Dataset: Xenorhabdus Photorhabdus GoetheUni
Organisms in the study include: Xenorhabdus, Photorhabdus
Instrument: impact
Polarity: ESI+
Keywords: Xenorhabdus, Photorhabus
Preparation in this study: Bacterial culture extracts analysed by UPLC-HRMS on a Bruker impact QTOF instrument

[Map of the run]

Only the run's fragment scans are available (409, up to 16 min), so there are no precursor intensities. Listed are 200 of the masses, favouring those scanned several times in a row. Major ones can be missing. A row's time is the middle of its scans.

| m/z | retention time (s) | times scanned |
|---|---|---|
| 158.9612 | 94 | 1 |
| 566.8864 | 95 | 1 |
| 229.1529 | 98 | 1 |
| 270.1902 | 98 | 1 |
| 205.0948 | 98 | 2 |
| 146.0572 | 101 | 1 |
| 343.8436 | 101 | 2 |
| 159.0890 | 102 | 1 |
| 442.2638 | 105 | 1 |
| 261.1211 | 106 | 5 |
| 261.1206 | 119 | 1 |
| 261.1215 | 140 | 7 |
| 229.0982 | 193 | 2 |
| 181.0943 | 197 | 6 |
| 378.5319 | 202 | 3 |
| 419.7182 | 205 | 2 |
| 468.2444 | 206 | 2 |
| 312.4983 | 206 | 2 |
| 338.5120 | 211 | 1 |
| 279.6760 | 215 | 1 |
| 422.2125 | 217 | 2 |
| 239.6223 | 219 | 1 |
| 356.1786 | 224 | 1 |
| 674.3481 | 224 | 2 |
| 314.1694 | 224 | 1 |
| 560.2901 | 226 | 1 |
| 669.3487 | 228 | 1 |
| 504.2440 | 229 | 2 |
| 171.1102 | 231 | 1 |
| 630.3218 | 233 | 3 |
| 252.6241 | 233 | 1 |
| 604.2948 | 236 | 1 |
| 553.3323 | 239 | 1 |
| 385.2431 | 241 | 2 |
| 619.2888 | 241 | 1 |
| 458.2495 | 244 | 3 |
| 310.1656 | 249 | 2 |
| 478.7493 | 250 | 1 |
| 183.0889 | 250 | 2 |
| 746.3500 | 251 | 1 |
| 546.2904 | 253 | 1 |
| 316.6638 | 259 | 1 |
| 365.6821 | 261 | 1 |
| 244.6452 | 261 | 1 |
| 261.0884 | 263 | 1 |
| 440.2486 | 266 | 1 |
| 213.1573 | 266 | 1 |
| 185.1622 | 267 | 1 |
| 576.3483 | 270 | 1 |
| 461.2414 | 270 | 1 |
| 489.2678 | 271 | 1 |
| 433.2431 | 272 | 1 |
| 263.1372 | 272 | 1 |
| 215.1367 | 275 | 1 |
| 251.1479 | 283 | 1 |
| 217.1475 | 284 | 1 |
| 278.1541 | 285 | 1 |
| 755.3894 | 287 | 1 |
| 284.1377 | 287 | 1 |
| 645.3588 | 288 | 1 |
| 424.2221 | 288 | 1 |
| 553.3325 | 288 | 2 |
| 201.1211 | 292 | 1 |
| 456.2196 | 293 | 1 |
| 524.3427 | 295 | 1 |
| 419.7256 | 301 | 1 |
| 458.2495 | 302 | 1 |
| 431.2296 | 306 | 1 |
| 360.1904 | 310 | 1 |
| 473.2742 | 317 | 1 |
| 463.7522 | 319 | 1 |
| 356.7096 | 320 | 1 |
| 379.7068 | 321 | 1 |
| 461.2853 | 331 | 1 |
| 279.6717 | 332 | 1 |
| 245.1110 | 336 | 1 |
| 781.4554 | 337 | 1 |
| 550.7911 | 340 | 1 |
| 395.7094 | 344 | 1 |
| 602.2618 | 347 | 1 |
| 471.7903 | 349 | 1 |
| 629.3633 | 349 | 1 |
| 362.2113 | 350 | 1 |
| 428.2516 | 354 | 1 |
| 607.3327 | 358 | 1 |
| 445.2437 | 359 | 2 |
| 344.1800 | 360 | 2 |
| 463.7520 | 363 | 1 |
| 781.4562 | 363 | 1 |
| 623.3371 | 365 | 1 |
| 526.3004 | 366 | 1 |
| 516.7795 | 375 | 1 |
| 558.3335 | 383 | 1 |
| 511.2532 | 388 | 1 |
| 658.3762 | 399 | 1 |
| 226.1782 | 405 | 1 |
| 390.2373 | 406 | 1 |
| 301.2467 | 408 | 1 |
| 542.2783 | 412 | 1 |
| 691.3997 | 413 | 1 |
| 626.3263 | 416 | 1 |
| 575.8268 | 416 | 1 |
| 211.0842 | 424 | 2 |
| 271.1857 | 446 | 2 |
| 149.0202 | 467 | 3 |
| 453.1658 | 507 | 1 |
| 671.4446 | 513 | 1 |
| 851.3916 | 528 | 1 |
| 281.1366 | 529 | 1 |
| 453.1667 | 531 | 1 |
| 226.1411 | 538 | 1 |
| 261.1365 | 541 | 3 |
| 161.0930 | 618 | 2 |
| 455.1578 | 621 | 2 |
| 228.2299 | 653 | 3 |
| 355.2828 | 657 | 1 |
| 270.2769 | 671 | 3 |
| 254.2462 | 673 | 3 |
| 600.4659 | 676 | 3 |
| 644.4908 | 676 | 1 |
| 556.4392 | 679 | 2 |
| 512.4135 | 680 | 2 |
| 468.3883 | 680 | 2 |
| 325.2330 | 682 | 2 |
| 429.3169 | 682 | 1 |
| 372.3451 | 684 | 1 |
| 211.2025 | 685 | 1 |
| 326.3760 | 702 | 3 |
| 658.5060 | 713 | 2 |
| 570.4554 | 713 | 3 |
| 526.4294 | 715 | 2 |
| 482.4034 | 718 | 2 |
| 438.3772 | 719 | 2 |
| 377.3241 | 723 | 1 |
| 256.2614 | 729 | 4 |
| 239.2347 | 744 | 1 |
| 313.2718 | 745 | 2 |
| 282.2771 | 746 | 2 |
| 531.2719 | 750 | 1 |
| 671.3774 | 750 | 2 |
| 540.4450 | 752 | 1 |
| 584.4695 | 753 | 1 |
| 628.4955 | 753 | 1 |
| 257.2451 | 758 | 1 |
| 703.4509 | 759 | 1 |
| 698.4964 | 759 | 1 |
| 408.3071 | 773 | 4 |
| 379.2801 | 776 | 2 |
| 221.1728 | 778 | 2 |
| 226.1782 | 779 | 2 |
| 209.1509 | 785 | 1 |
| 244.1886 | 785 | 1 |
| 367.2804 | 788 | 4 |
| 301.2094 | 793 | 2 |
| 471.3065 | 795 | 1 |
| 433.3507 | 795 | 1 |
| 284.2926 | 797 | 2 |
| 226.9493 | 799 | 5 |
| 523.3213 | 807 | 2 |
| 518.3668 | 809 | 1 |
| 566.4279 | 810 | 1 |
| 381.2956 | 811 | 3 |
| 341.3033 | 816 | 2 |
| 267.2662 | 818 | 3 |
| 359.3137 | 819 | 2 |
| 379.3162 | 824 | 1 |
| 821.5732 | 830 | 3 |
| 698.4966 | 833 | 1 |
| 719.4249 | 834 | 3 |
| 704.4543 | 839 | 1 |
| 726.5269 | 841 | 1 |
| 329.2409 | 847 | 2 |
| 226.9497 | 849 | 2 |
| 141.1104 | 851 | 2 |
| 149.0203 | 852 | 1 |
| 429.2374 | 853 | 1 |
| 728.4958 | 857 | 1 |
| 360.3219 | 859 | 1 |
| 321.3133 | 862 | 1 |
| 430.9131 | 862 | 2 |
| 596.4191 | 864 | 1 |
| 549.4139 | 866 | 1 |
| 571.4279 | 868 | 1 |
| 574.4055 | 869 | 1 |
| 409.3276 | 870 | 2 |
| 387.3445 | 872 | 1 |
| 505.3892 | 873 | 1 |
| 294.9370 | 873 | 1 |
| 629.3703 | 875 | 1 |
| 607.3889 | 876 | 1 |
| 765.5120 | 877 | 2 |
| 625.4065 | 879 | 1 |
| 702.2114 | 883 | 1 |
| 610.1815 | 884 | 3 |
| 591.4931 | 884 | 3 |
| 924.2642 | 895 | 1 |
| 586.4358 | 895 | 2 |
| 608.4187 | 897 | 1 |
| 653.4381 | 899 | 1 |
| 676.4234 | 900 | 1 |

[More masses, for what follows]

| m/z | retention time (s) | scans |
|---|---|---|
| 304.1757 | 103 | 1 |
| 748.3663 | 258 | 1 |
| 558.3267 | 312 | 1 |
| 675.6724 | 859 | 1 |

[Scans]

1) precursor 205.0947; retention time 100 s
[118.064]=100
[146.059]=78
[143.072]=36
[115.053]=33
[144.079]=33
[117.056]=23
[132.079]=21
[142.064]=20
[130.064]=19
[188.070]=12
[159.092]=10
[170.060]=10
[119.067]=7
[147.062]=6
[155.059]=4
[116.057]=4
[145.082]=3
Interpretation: Likely Tryptophan, NC(Cc1c[nH]c2ccccc12)C(=O)O (C11H12N2O2, [M+H]+). Likely class: Indoles and derivatives.
Possible structures for C11H12N2O2 [M+H]+ (probability):
  Tryptophan, NC(Cc1c[nH]c2ccccc12)C(=O)O: 0.72
  not listed: 0.28
Assigned peaks:
  188.070 = C11H10NO2+ loss of NH3
  170.060 = C11H8NO+ loss of H2O + NH3
  159.092 = C10H11N2+ tryptophan immonium
  155.059 = C10H7N2+
  146.059 = C9H8NO+ loss of C2H5NO
  144.079 = C10H10N+ loss of CH3NO2
  142.064 = C10H8N+ loss of CH5NO2
  132.079 = C9H10N+ (piece *Cc1c[nH]c2ccccc12)
  130.064 = C9H8N+ indolylmethyl (quinolinium)
  118.064 = C8H8N+ (piece *c1c[nH]c2ccccc12)
  115.053 = C9H7+ loss of C2H6N2O2

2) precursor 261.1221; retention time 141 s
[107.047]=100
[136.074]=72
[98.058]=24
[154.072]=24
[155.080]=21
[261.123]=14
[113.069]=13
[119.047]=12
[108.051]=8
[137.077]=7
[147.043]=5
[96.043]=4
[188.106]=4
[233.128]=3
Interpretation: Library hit: cyclo(tyrosyl-prolyl); C14H16N2O3; [M+H]+; O=C1C(Cc2ccc(O)cc2)N=C(O)C2CCCN12. (Organic acids and derivatives / Carboxylic acids and derivatives).
Assigned peaks:
  261.123 = C14H17N2O3+ precursor
  233.128 = C13H17N2O2+ loss of CO
  188.106 = C12H14NO+ loss of C2H3NO2
  155.080 = C7H11N2O2+ (piece *C1N=C(O)C2CCCN2C1=O)
  147.043 = C9H7O2+ loss of C5H10N2O
  136.074 = C8H10NO+ tyrosine immonium
  119.047 = C8H7O+ loss of C6H10N2O2
  113.069 = C5H9N2O+ loss of C9H8O2
  107.047 = C7H7O+ hydroxybenzyl
  98.058 = C5H8NO+ loss of C9H9NO2

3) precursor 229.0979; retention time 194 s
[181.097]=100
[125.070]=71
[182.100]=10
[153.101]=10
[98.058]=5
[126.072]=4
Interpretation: [M+H]+ of C10H16N2O2S; a weak lead is cyclo(methionylpropyl), CSCCC1NC(=O)C2CCCN2C1=O or something close to it.
Assigned peaks:
  181.097 = C9H13N2O2+ loss of CH4S
  153.101 = C8H13N2O+ loss of C2H4OS
  125.070 = C6H9N2O+ loss of C4H8OS
  98.058 = C5H8NO+ loss of C5H9NOS

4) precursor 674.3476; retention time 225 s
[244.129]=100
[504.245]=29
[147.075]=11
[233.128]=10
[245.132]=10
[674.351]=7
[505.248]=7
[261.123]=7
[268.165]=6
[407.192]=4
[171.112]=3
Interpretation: [M+H]+ of C32H47N7O9; a weak lead is CC(N)C(=O)NC(C(=O)N1CCCC1C(=O)NC(Cc1ccc(O)cc1)C(=O)N1CCCC1C(=O)NC(CCC(N)=O)C(=O)O)C(C)C or something close to it.
Assigned peaks:
  674.351 = C32H48N7O9+ precursor
  147.075 = C5H11N2O3+

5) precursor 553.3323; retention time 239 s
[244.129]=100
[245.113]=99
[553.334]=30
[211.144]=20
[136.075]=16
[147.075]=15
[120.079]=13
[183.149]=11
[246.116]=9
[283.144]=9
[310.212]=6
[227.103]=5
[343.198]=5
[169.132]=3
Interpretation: [M+H]+ of C26H44N6O7; a weak lead is CC(C)CC(N)C(=O)N1CCCC1C(=O)NC(C(=O)N1CCCC1C(=O)NC(CCC(N)=O)C(=O)O)C(C)C or something close to it.
Assigned peaks:
  553.334 = C26H45N6O7+ precursor
  183.149 = C10H19N2O+
  147.075 = C5H11N2O3+
  136.075 = C8H10NO+
  120.079 = C8H10N+

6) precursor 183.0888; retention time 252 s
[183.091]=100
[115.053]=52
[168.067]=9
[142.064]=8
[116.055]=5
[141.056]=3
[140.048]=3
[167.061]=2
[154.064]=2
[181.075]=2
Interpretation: Best structure, with high confidence: Harman, Cc1nccc2c1[nH]c1ccccc12 (C12H10N2, [M+H]+). Likely class: Harmala alkaloids.
Possible structures for C12H10N2 [M+H]+ (probability):
  Harman, Cc1nccc2c1[nH]c1ccccc12: 0.93
  not listed: 0.07
Assigned peaks:
  183.091 = C12H11N2+ precursor
  142.064 = C10H8N+ loss of C2H3N
  140.048 = C10H6N+ loss of C2H5N
  115.053 = C9H7+ loss of C3H4N2

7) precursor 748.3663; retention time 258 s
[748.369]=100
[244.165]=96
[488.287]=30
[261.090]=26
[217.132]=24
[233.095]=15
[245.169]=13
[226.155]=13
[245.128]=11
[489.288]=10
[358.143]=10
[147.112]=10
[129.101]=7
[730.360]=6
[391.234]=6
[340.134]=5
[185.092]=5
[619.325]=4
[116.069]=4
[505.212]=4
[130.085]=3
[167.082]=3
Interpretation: Likely CSCCC(NC(=O)C(N)CCC(=O)O)C(=O)N1CCCC1C(=O)NC(Cc1ccccc1)C(=O)N1CCCC1C(=O)NC(CCCCN)C(=O)O or a close isomer (C35H53N7O9S, [M+H]+). Likely class: Polypeptides.
Assigned peaks:
  748.369 = C35H54N7O9S+ precursor
  730.360 = C35H52N7O8S+ loss of H2O
  147.112 = C6H15N2O2+
  129.101 = C6H13N2O+
  116.069 = C5H10NO2+

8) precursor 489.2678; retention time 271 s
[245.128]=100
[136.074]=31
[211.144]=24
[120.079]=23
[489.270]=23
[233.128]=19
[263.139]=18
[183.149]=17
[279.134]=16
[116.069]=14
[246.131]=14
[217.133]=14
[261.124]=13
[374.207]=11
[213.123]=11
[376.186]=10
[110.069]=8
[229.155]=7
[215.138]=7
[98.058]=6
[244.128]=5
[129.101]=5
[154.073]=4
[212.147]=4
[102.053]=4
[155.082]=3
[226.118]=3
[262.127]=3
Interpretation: [M+H]+ of C25H36N4O6; a weak lead is CC(C)CC(N)C(=O)N1CCCC1C(=O)NC(Cc1ccc(O)cc1)C(=O)N1CCCC1C(=O)O or something close to it. Likely class: Polypeptides.
Possible structures for C25H36N4O6 [M+H]+ (probability):
  CC(C)CC(N)C(=O)N1CCCC1C(=O)NC(Cc1ccc(O)cc1)C(=O)N1CCCC1C(=O)O: 0.18
  CCC(C)C(N)C(=O)N1CCCC1C(=O)NC(Cc1ccc(O)cc1)C(=O)N1CCCC1C(=O)O (in silico): 0.04
  not listed: 0.78
Assigned peaks:
  489.270 = C25H37N4O6+ precursor
  244.128 = C10H18N3O4+
  217.133 = C13H17N2O+
  215.138 = C10H19N2O3+
  183.149 = C10H19N2O+
  136.074 = C8H10NO+
  129.101 = C6H13N2O+
  120.079 = C8H10N+
  116.069 = C5H10NO2+
  110.069 = C5H8N3+

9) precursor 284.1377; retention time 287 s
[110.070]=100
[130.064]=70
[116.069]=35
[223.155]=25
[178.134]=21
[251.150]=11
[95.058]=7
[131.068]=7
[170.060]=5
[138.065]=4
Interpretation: Likely cyclo(L-Trp-L-Pro), O=C1NC(Cc2c[nH]c3ccccc23)C(=O)N2CCCC12 or a close isomer (C16H17N3O2, [M+H]+). Likely class: Carboxylic acids and derivatives.
Assigned peaks:
  170.060 = C11H8NO+ loss of C5H10N2O
  138.065 = C6H8N3O+ loss of C10H10O
  130.064 = C9H8N+ loss of C7H10N2O2
  116.069 = C5H10NO2+ loss of C11H8N2
  110.070 = C5H8N3+ loss of C11H10O2
  95.058 = C5H7N2+ loss of C11H11NO2

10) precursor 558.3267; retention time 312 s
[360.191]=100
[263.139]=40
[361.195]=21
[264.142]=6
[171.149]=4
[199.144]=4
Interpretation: Likely CC(C)C(N)C(=O)NC(C(=O)N1CCCC1C(=O)N1CCCC1C(=O)NC(Cc1ccccc1)C(=O)O)C(C)C or a close isomer (C29H43N5O6, [M+H]+). Likely class: Polypeptides.
Assigned peaks:
  360.191 = C19H26N3O4+ loss of C10H18N2O2

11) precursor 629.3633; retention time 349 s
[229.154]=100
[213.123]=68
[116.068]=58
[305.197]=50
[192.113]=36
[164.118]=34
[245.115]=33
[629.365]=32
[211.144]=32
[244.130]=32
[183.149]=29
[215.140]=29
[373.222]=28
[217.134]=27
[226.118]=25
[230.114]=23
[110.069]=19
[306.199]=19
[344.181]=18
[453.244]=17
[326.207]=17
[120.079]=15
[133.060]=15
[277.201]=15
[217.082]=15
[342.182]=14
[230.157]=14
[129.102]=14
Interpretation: [M+H]+ of C32H48N6O7; a weak lead is CCC(C)C(NC(=O)C1CCCN1C(=O)C(Cc1ccccc1)NC(=O)C1CCCN1C(=O)CN)C(=O)NC(C(=O)O)C(C)C or something close to it. Likely class: Polypeptides. A better scan would help confirm this.
Possible structures for C32H48N6O7 [M+H]+ (probability):
  CCC(C)C(NC(=O)C1CCCN1C(=O)C(Cc1ccccc1)NC(=O)C1CCCN1C(=O)CN)C(=O)NC(C(=O)O)C(C)C: 0.34
  CC(C)CC(NC(=O)C1CCCN1C(=O)C(Cc1ccccc1)NC(=O)C1CCCN1C(=O)CN)C(=O)NC(C(=O)O)C(C)C (in silico): 0.06
  not listed: 0.60
Assigned peaks:
  629.365 = C32H49N6O7+ precursor
  230.114 = C14H16NO2+
  217.134 = C13H17N2O+
  215.140 = C15H19O+
  183.149 = C10H19N2O+
  133.060 = C4H9N2O3+
  129.102 = C6H13N2O+
  120.079 = C8H10N+
  116.068 = C5H10NO2+
  110.069 = C5H8N3+

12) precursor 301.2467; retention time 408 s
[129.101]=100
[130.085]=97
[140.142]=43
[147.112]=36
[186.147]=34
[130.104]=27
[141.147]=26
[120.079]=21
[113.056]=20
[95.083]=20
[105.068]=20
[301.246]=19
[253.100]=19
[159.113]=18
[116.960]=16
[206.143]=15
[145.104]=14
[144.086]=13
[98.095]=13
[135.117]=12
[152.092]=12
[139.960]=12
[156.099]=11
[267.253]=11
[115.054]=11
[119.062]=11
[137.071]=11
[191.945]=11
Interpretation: Tentatively Lys-C10:0, CCCCCCCCCC(=O)NC(CCCCN)C(=O)O (C16H32N2O3, [M+H]+). Likely class: Carboxylic acids and derivatives. A better scan would help confirm this.
Possible structures for C16H32N2O3 [M+H]+ (probability):
  Lys-C10:0, CCCCCCCCCC(=O)NC(CCCCN)C(=O)O: 0.69
  not listed: 0.31
Assigned peaks:
  301.246 = C16H33N2O3+ precursor
  186.147 = C10H20NO2+ loss of C6H13NO
  159.113 = C7H15N2O2+ loss of C9H18O
  156.099 = C8H14NO2+ loss of C8H19NO
  147.112 = C6H15N2O2+ loss of C10H18O
  140.142 = C9H18N+ loss of C7H15NO3
  137.071 = C7H9N2O+
  135.117 = C10H15+
  130.085 = C6H12NO2+ loss of C10H21NO
  129.101 = C6H13N2O+ loss of C10H20O2
  120.079 = C8H10N+
  115.054 = C9H7+
  105.068 = C8H9+
  98.095 = C6H12N+

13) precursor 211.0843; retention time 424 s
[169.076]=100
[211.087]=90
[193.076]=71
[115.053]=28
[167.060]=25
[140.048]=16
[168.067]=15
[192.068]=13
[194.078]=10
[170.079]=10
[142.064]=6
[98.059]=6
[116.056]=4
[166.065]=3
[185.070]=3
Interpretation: Best structure, with high confidence: 1-acetyl beta carboline, CC(=O)c1nccc2c1[nH]c1ccccc12 (C13H10N2O, [M+H]+). Likely class: Harmala alkaloids.
Possible structures for C13H10N2O [M+H]+ (probability):
  1-acetyl beta carboline, CC(=O)c1nccc2c1[nH]c1ccccc12: 0.94
  not listed: 0.06
Assigned peaks:
  211.087 = C13H11N2O+ precursor
  193.076 = C13H9N2+ loss of H2O
  169.076 = C11H9N2+ loss of C2H2O
  167.060 = C11H7N2+ loss of C2H4O
  142.064 = C10H8N+ loss of C3H3NO
  140.048 = C10H6N+ loss of C3H5NO
  115.053 = C9H7+ loss of C4H4N2O

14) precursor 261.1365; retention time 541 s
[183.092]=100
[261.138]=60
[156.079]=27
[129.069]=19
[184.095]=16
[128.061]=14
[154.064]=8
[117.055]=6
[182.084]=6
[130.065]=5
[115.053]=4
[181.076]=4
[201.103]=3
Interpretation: [M+H]+ of C18H16N2; a weak lead is 2,5-dibenzylpyrazine, c1ccc(Cc2cnc(Cc3ccccc3)cn2)cc1 or something close to it.
Possible structures for C18H16N2 [M+H]+ (probability):
  2,5-dibenzylpyrazine, c1ccc(Cc2cnc(Cc3ccccc3)cn2)cc1: 0.24
  4,6-dibenzylpyrimidine, c1ccc(Cc2cc(Cc3ccccc3)ncn2)cc1: 0.04
  not listed: 0.72
Assigned peaks:
  261.138 = C18H17N2+ precursor
  183.092 = C12H11N2+ loss of C6H6
  156.079 = C11H10N+ loss of C7H7N
  154.064 = C11H8N+ loss of C7H9N
  130.065 = C9H8N+ loss of C9H9N
  129.069 = C10H9+ loss of C8H8N2

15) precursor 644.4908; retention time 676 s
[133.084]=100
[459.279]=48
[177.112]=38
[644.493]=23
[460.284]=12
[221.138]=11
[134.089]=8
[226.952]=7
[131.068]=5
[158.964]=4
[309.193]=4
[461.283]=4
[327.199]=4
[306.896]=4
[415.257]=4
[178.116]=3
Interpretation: [M+NH4]+ of C32H66O11; a weak lead is CCCCCCCCCCCCOCCOCCOCCOCCOCCOCCOCCOCCOCCOCCO or something close to it. Likely class: Organooxygen compounds.
Assigned peaks:
  644.493 = C32H70NO11+ precursor
  459.279 = C20H43O11+ loss of C12H27N
  221.138 = C10H21O5+
  177.112 = C8H17O4+
  133.084 = C6H13O3+
  131.068 = C6H11O3+

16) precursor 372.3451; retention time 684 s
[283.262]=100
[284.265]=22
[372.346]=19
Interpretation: Likely 2-hexadecanoyloxyethyl-(2-hydroxyethyl)-dimethylazanium, CCCCCCCCCCCCCCCC(=O)OCC[N+](C)(C)CCO or a close isomer (C22H46NO3, [M]+).
Assigned peaks:
  372.346 = C22H46NO3+ precursor
  283.262 = C18H35O2+ loss of C4H11NO

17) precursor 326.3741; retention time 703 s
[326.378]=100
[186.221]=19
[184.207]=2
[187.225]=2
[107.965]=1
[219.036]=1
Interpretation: [M]+ of C22H48N: Didecyl-dimethylammonium, CCCCCCCCCC[N+](C)(C)CCCCCCCCCC, or an isomer much like it. Likely class: Organonitrogen compounds.
Assigned peaks:
  326.378 = C22H48N+ precursor
  186.221 = C12H28N+ loss of C10H20

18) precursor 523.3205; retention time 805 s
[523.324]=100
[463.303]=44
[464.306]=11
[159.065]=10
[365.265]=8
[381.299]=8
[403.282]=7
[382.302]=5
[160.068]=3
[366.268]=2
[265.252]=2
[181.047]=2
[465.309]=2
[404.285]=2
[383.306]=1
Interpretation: [M+Na]+ of C27H48O8; a weak lead is 2,3-diacetyloxypropyl 12-acetyloxyoctadecanoate, CCCCCCC(CCCCCCCCCCC(=O)OCC(COC(C)=O)OC(C)=O)OC(C)=O or something close to it.
Possible structures for C27H48O8 [M+Na]+ (probability):
  2,3-diacetyloxypropyl 12-acetyloxyoctadecanoate, CCCCCCC(CCCCCCCCCCC(=O)OCC(COC(C)=O)OC(C)=O)OC(C)=O: 0.37
  1,3-diacetyloxypropan-2-yl 12-acetyloxyoctadecanoate, CCCCCCC(CCCCCCCCCCC(=O)OC(COC(C)=O)COC(C)=O)OC(C)=O: 0.07
  CCCCCCCC(CCCCCCCCCC(=O)OCC(COC(C)=O)OC(C)=O)OC(C)=O: 0.06
  2,3-diacetyloxypropyl 3-acetyloxyoctadecanoate, CCCCCCCCCCCCCCCC(CC(=O)OCC(COC(C)=O)OC(C)=O)OC(C)=O: 0.03
  not listed: 0.47
Assigned peaks:
  523.324 = C27H48NaO8+ precursor
  381.299 = C23H41O4+ loss of C4H7NaO4
  265.252 = C18H33O+
  159.065 = C7H11O4+

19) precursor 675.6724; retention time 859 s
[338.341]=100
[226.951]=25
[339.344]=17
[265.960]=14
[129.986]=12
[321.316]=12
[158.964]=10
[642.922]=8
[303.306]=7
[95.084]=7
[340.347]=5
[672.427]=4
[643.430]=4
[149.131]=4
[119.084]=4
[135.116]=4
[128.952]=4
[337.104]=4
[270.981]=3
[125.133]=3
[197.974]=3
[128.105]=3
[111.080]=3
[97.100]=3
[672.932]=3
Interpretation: Likely the lipid FA 22:1 amide (C22H43NO, [2M+H]+). Another ion of the same compound would help confirm this.
Assigned peaks:
  338.341 = C22H44NO+
  321.316 = C22H41O+
  149.131 = C11H17+
  95.084 = C7H11+

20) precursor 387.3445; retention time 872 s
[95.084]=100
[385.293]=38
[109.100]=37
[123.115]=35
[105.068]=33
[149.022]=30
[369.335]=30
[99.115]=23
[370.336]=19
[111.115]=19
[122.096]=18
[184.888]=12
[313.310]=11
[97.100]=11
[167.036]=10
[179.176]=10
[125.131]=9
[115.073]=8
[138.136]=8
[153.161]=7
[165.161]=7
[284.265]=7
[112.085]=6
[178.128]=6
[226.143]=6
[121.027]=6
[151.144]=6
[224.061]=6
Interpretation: Tentatively the lipid MG 20:0 (C23H46O4, [M+H]+).
Assigned peaks:
  369.335 = C23H45O3+ loss of H2O
  313.310 = C20H41O2+ loss of C3H6O2
  179.176 = C13H23+
  165.161 = C12H21+
  153.161 = C11H21+
  125.131 = C9H17+
  123.115 = C9H15+
  115.073 = C6H11O2+
  111.115 = C8H15+
  109.100 = C8H13+
  105.068 = C8H9+
  99.115 = C7H15+
  97.100 = C7H13+
  95.084 = C7H11+

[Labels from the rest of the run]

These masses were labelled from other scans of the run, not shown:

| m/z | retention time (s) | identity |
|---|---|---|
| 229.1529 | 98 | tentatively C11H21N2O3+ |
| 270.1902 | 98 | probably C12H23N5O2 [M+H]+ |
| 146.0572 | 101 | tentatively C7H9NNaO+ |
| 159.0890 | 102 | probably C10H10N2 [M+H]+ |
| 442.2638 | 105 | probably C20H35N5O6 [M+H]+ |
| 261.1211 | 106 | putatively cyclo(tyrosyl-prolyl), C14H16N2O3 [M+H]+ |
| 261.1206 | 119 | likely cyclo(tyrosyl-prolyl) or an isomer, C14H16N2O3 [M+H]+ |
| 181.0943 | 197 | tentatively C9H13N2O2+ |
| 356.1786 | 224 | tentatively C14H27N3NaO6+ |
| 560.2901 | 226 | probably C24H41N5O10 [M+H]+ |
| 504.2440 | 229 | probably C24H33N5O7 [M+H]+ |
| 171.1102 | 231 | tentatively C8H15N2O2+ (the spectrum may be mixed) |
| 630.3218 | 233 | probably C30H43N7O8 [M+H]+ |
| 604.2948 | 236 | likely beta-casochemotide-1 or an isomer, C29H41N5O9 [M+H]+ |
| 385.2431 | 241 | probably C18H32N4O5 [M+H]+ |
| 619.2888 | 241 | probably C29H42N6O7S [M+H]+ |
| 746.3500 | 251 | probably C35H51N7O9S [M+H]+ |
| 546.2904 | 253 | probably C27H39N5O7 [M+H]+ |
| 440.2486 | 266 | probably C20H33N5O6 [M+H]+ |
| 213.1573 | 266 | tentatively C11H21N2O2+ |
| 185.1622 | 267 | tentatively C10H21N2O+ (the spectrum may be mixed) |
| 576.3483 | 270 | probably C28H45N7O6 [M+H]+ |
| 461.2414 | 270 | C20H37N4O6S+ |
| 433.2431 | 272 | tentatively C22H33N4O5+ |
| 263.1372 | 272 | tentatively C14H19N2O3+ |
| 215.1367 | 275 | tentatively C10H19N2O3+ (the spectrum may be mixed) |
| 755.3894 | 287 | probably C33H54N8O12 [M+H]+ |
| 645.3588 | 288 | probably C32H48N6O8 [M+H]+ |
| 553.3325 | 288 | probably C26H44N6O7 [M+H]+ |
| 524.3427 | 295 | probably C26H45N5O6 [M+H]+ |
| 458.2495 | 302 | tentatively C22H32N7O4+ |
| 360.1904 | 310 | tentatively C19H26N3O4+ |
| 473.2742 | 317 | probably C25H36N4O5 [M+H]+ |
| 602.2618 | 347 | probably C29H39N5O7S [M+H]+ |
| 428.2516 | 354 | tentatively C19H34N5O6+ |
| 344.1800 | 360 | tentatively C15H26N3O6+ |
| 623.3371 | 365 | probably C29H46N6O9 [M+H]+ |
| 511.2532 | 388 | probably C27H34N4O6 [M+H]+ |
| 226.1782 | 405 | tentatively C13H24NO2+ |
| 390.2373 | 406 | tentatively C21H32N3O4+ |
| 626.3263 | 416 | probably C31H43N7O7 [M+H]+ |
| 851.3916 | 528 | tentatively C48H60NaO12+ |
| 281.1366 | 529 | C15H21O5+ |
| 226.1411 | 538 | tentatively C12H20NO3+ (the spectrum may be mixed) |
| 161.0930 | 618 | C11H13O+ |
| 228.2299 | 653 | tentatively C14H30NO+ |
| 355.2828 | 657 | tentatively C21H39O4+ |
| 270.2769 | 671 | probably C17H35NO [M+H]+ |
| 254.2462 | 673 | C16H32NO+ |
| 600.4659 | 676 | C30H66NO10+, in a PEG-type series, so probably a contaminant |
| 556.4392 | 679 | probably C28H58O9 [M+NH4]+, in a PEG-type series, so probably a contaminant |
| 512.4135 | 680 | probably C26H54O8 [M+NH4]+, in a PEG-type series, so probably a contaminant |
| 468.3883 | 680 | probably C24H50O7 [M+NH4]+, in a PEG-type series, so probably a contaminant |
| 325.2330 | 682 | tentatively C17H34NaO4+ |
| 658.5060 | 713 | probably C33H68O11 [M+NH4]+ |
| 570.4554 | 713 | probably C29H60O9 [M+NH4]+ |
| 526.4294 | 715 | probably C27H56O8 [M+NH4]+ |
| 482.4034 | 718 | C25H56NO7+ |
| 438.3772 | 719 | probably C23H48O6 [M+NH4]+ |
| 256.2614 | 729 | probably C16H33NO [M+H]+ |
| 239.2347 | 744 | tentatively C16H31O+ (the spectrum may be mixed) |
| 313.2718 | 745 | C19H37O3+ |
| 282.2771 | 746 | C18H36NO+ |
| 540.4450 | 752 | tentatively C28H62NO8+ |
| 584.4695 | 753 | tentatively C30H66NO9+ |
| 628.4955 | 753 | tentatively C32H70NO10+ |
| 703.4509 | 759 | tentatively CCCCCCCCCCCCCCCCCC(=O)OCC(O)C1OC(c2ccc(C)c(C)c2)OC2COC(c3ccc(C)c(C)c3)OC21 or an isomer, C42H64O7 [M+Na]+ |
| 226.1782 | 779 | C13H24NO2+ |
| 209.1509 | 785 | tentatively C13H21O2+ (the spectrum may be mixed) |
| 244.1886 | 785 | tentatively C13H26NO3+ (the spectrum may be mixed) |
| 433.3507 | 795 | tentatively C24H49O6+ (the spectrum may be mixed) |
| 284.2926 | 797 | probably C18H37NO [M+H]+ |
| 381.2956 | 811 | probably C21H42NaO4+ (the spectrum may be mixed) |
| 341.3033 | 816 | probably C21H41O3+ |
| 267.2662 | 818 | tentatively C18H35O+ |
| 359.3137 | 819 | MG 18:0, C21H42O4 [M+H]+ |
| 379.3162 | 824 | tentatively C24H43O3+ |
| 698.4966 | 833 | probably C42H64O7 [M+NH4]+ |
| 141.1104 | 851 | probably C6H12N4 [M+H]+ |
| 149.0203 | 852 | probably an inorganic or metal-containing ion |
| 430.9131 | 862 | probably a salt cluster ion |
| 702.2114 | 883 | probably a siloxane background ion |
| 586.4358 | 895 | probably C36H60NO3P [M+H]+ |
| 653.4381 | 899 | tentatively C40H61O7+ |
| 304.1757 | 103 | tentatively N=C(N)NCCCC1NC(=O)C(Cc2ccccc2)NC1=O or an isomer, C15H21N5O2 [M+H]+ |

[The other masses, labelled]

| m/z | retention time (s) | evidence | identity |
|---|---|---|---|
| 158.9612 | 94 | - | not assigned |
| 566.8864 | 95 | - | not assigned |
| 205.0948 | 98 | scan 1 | likely Tryptophan, C11H12N2O2 [M+H]+ |
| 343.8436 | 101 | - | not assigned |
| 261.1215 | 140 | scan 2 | putatively cyclo(tyrosyl-prolyl), C14H16N2O3 [M+H]+ |
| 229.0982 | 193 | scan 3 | tentatively cyclo(methionylpropyl) or an isomer, C10H16N2O2S [M+H]+ |
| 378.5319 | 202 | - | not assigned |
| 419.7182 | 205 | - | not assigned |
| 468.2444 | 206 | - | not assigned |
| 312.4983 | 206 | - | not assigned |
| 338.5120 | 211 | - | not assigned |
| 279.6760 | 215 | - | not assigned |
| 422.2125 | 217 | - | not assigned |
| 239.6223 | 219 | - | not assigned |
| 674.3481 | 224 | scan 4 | tentatively CC(N)C(=O)NC(C(=O)N1CCCC1C(=O)NC(Cc1ccc(O)cc1)C(=O)N1CCCC1C(=O)NC(CCC(N)=O)C(=O)O)C(C)C or an isomer, C32H47N7O9 [M+H]+ |
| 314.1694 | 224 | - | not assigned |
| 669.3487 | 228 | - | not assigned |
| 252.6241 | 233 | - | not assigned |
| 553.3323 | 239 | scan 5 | tentatively CC(C)CC(N)C(=O)N1CCCC1C(=O)NC(C(=O)N1CCCC1C(=O)NC(CCC(N)=O)C(=O)O)C(C)C or an isomer, C26H44N6O7 [M+H]+ |
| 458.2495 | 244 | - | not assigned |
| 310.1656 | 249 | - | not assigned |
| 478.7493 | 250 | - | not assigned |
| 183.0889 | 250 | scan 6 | Harman, C12H10N2 [M+H]+ |
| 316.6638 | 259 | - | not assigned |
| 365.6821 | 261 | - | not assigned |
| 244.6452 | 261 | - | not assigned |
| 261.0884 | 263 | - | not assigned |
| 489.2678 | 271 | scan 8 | tentatively CC(C)CC(N)C(=O)N1CCCC1C(=O)NC(Cc1ccc(O)cc1)C(=O)N1CCCC1C(=O)O or an isomer, C25H36N4O6 [M+H]+ |
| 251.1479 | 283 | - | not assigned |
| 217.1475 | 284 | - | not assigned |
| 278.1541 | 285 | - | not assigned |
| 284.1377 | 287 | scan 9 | likely cyclo(L-Trp-L-Pro) or an isomer, C16H17N3O2 [M+H]+ |
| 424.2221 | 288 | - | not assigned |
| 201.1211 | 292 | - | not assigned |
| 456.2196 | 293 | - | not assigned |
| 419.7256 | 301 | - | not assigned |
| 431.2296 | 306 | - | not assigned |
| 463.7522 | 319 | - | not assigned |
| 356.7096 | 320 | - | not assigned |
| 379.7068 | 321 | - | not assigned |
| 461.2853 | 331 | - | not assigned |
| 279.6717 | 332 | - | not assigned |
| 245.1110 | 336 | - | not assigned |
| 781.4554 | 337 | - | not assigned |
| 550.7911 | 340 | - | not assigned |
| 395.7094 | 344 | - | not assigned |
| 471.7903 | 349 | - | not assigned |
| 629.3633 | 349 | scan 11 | tentatively CCC(C)C(NC(=O)C1CCCN1C(=O)C(Cc1ccccc1)NC(=O)C1CCCN1C(=O)CN)C(=O)NC(C(=O)O)C(C)C or an isomer, C32H48N6O7 [M+H]+ |
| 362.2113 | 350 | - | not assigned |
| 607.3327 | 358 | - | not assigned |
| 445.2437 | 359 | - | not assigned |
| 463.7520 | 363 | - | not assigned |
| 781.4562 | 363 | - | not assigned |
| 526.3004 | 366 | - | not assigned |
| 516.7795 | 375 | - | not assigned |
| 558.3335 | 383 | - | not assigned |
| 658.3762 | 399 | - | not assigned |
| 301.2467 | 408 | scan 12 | tentatively Lys-C10:0, C16H32N2O3 [M+H]+ |
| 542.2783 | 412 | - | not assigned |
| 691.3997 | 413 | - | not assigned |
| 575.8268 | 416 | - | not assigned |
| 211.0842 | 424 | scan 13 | 1-acetyl beta carboline, C13H10N2O [M+H]+ |
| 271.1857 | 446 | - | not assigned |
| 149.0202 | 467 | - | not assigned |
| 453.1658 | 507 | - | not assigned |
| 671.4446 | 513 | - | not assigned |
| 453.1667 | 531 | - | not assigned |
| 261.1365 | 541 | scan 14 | tentatively 2,5-dibenzylpyrazine or an isomer, C18H16N2 [M+H]+ |
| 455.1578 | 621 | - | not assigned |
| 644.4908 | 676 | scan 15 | tentatively CCCCCCCCCCCCOCCOCCOCCOCCOCCOCCOCCOCCOCCOCCO or an isomer, C32H66O11 [M+NH4]+, usually a lab contaminant |
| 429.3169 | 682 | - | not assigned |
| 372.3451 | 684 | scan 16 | likely 2-hexadecanoyloxyethyl-(2-hydroxyethyl)-dimethylazanium or an isomer, C22H46NO3 [M]+ |
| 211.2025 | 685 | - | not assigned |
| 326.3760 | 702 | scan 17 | Didecyl-dimethylammonium or an isomer, C22H48N [M]+, usually a lab contaminant |
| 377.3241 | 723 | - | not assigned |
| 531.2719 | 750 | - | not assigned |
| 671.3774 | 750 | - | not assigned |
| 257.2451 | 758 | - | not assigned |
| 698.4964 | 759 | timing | probably [M+NH4]+ of the molecule that gives 703.4509 (C42H64O7) |
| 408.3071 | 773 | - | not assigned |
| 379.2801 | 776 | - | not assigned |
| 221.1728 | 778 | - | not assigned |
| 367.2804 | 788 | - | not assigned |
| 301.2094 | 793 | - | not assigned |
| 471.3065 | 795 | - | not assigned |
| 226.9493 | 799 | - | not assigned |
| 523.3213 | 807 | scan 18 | tentatively 2,3-diacetyloxypropyl 12-acetyloxyoctadecanoate or an isomer, C27H48O8 [M+Na]+ |
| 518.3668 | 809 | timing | probably [M+NH4]+ of the molecule that gives 523.3213 (C27H48O8) |
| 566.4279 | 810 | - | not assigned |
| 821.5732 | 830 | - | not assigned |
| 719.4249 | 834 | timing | probably [M+K]+ of the molecule that gives 698.4966 (C42H64O7) |
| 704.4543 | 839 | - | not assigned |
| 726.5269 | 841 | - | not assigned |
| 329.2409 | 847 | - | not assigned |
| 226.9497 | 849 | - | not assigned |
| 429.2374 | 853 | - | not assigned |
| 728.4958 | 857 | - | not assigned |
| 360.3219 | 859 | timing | probably [M+Na]+ of the molecule that gives 675.6724 (likely FA 22:1 amide), usually a lab contaminant |
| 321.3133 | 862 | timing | probably [M+H-NH3]+ of the molecule that gives 675.6724 (likely FA 22:1 amide), usually a lab contaminant |
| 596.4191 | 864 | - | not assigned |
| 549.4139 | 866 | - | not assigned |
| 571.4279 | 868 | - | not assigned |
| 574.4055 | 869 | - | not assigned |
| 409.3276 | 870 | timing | probably [M+Na]+ of the molecule that gives 387.3445 (tentatively MG 20:0) |
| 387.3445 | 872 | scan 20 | tentatively MG 20:0, C23H46O4 [M+H]+ |
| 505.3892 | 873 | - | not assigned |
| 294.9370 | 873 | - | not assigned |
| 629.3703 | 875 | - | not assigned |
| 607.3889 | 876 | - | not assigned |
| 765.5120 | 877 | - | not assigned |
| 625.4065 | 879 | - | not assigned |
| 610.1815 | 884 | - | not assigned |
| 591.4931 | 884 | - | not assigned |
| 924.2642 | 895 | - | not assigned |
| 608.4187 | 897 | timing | probably [M+Na]+ of the molecule that gives 586.4358 (C36H60NO3P) |
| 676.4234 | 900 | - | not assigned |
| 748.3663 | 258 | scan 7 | likely CSCCC(NC(=O)C(N)CCC(=O)O)C(=O)N1CCCC1C(=O)NC(Cc1ccccc1)C(=O)N1CCCC1C(=O)NC(CCCCN)C(=O)O or an isomer, C35H53N7O9S [M+H]+ |
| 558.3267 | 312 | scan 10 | likely CC(C)C(N)C(=O)NC(C(=O)N1CCCC1C(=O)N1CCCC1C(=O)NC(Cc1ccccc1)C(=O)O)C(C)C or an isomer, C29H43N5O6 [M+H]+ |
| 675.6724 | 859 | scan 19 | likely FA 22:1 amide, C22H43NO [2M+H]+, usually a lab contaminant |

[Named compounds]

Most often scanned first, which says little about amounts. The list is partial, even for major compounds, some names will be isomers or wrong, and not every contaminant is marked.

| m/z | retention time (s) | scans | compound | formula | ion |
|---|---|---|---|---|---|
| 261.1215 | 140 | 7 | putatively cyclo(tyrosyl-prolyl) | C14H16N2O3 | [M+H]+ |
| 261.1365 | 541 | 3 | tentatively 2,5-dibenzylpyrazine or an isomer | C18H16N2 | [M+H]+ |
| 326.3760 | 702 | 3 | Didecyl-dimethylammonium or an isomer, usually a lab contaminant | C22H48N | [M]+ |
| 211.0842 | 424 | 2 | 1-acetyl beta carboline | C13H10N2O | [M+H]+ |
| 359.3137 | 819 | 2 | MG 18:0 | C21H42O4 | [M+H]+ |
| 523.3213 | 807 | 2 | tentatively 2,3-diacetyloxypropyl 12-acetyloxyoctadecanoate or an isomer | C27H48O8 | [M+Na]+ |
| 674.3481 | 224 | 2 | tentatively CC(N)C(=O)NC(C(=O)N1CCCC1C(=O)NC(Cc1ccc(O)cc1)C(=O)N1CCCC1C(=O)NC(CCC(N)=O)C(=O)O)C(C)C or an isomer | C32H47N7O9 | [M+H]+ |
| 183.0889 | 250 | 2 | Harman | C12H10N2 | [M+H]+ |
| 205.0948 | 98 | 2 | likely Tryptophan | C11H12N2O2 | [M+H]+ |
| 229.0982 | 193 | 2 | tentatively cyclo(methionylpropyl) or an isomer | C10H16N2O2S | [M+H]+ |
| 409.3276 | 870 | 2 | tentatively MG 20:0 | C23H46O4 | probably [M+Na]+ |
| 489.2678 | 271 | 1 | tentatively CC(C)CC(N)C(=O)N1CCCC1C(=O)NC(Cc1ccc(O)cc1)C(=O)N1CCCC1C(=O)O or an isomer | C25H36N4O6 | [M+H]+ |
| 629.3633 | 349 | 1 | tentatively CCC(C)C(NC(=O)C1CCCN1C(=O)C(Cc1ccccc1)NC(=O)C1CCCN1C(=O)CN)C(=O)NC(C(=O)O)C(C)C or an isomer | C32H48N6O7 | [M+H]+ |
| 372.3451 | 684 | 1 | likely 2-hexadecanoyloxyethyl-(2-hydroxyethyl)-dimethylazanium or an isomer | C22H46NO3 | [M]+ |
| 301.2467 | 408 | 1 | tentatively Lys-C10:0 | C16H32N2O3 | [M+H]+ |
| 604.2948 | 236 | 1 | likely beta-casochemotide-1 or an isomer | C29H41N5O9 | [M+H]+ |
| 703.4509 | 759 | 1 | tentatively CCCCCCCCCCCCCCCCCC(=O)OCC(O)C1OC(c2ccc(C)c(C)c2)OC2COC(c3ccc(C)c(C)c3)OC21 or an isomer | C42H64O7 | [M+Na]+ |
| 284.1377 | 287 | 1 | likely cyclo(L-Trp-L-Pro) or an isomer | C16H17N3O2 | [M+H]+ |
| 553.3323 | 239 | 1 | tentatively CC(C)CC(N)C(=O)N1CCCC1C(=O)NC(C(=O)N1CCCC1C(=O)NC(CCC(N)=O)C(=O)O)C(C)C or an isomer | C26H44N6O7 | [M+H]+ |
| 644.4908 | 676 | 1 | tentatively CCCCCCCCCCCCOCCOCCOCCOCCOCCOCCOCCOCCOCCOCCO or an isomer, usually a lab contaminant | C32H66O11 | [M+NH4]+ |
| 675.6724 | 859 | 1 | likely FA 22:1 amide, usually a lab contaminant | C22H43NO | [2M+H]+ |
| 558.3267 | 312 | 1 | likely CC(C)C(N)C(=O)NC(C(=O)N1CCCC1C(=O)N1CCCC1C(=O)NC(Cc1ccccc1)C(=O)O)C(C)C or an isomer | C29H43N5O6 | [M+H]+ |
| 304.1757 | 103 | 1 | tentatively N=C(N)NCCCC1NC(=O)C(Cc2ccccc2)NC1=O or an isomer | C15H21N5O2 | [M+H]+ |
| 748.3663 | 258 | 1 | likely CSCCC(NC(=O)C(N)CCC(=O)O)C(=O)N1CCCC1C(=O)NC(Cc1ccccc1)C(=O)N1CCCC1C(=O)NC(CCCCN)C(=O)O or an isomer | C35H53N7O9S | [M+H]+ |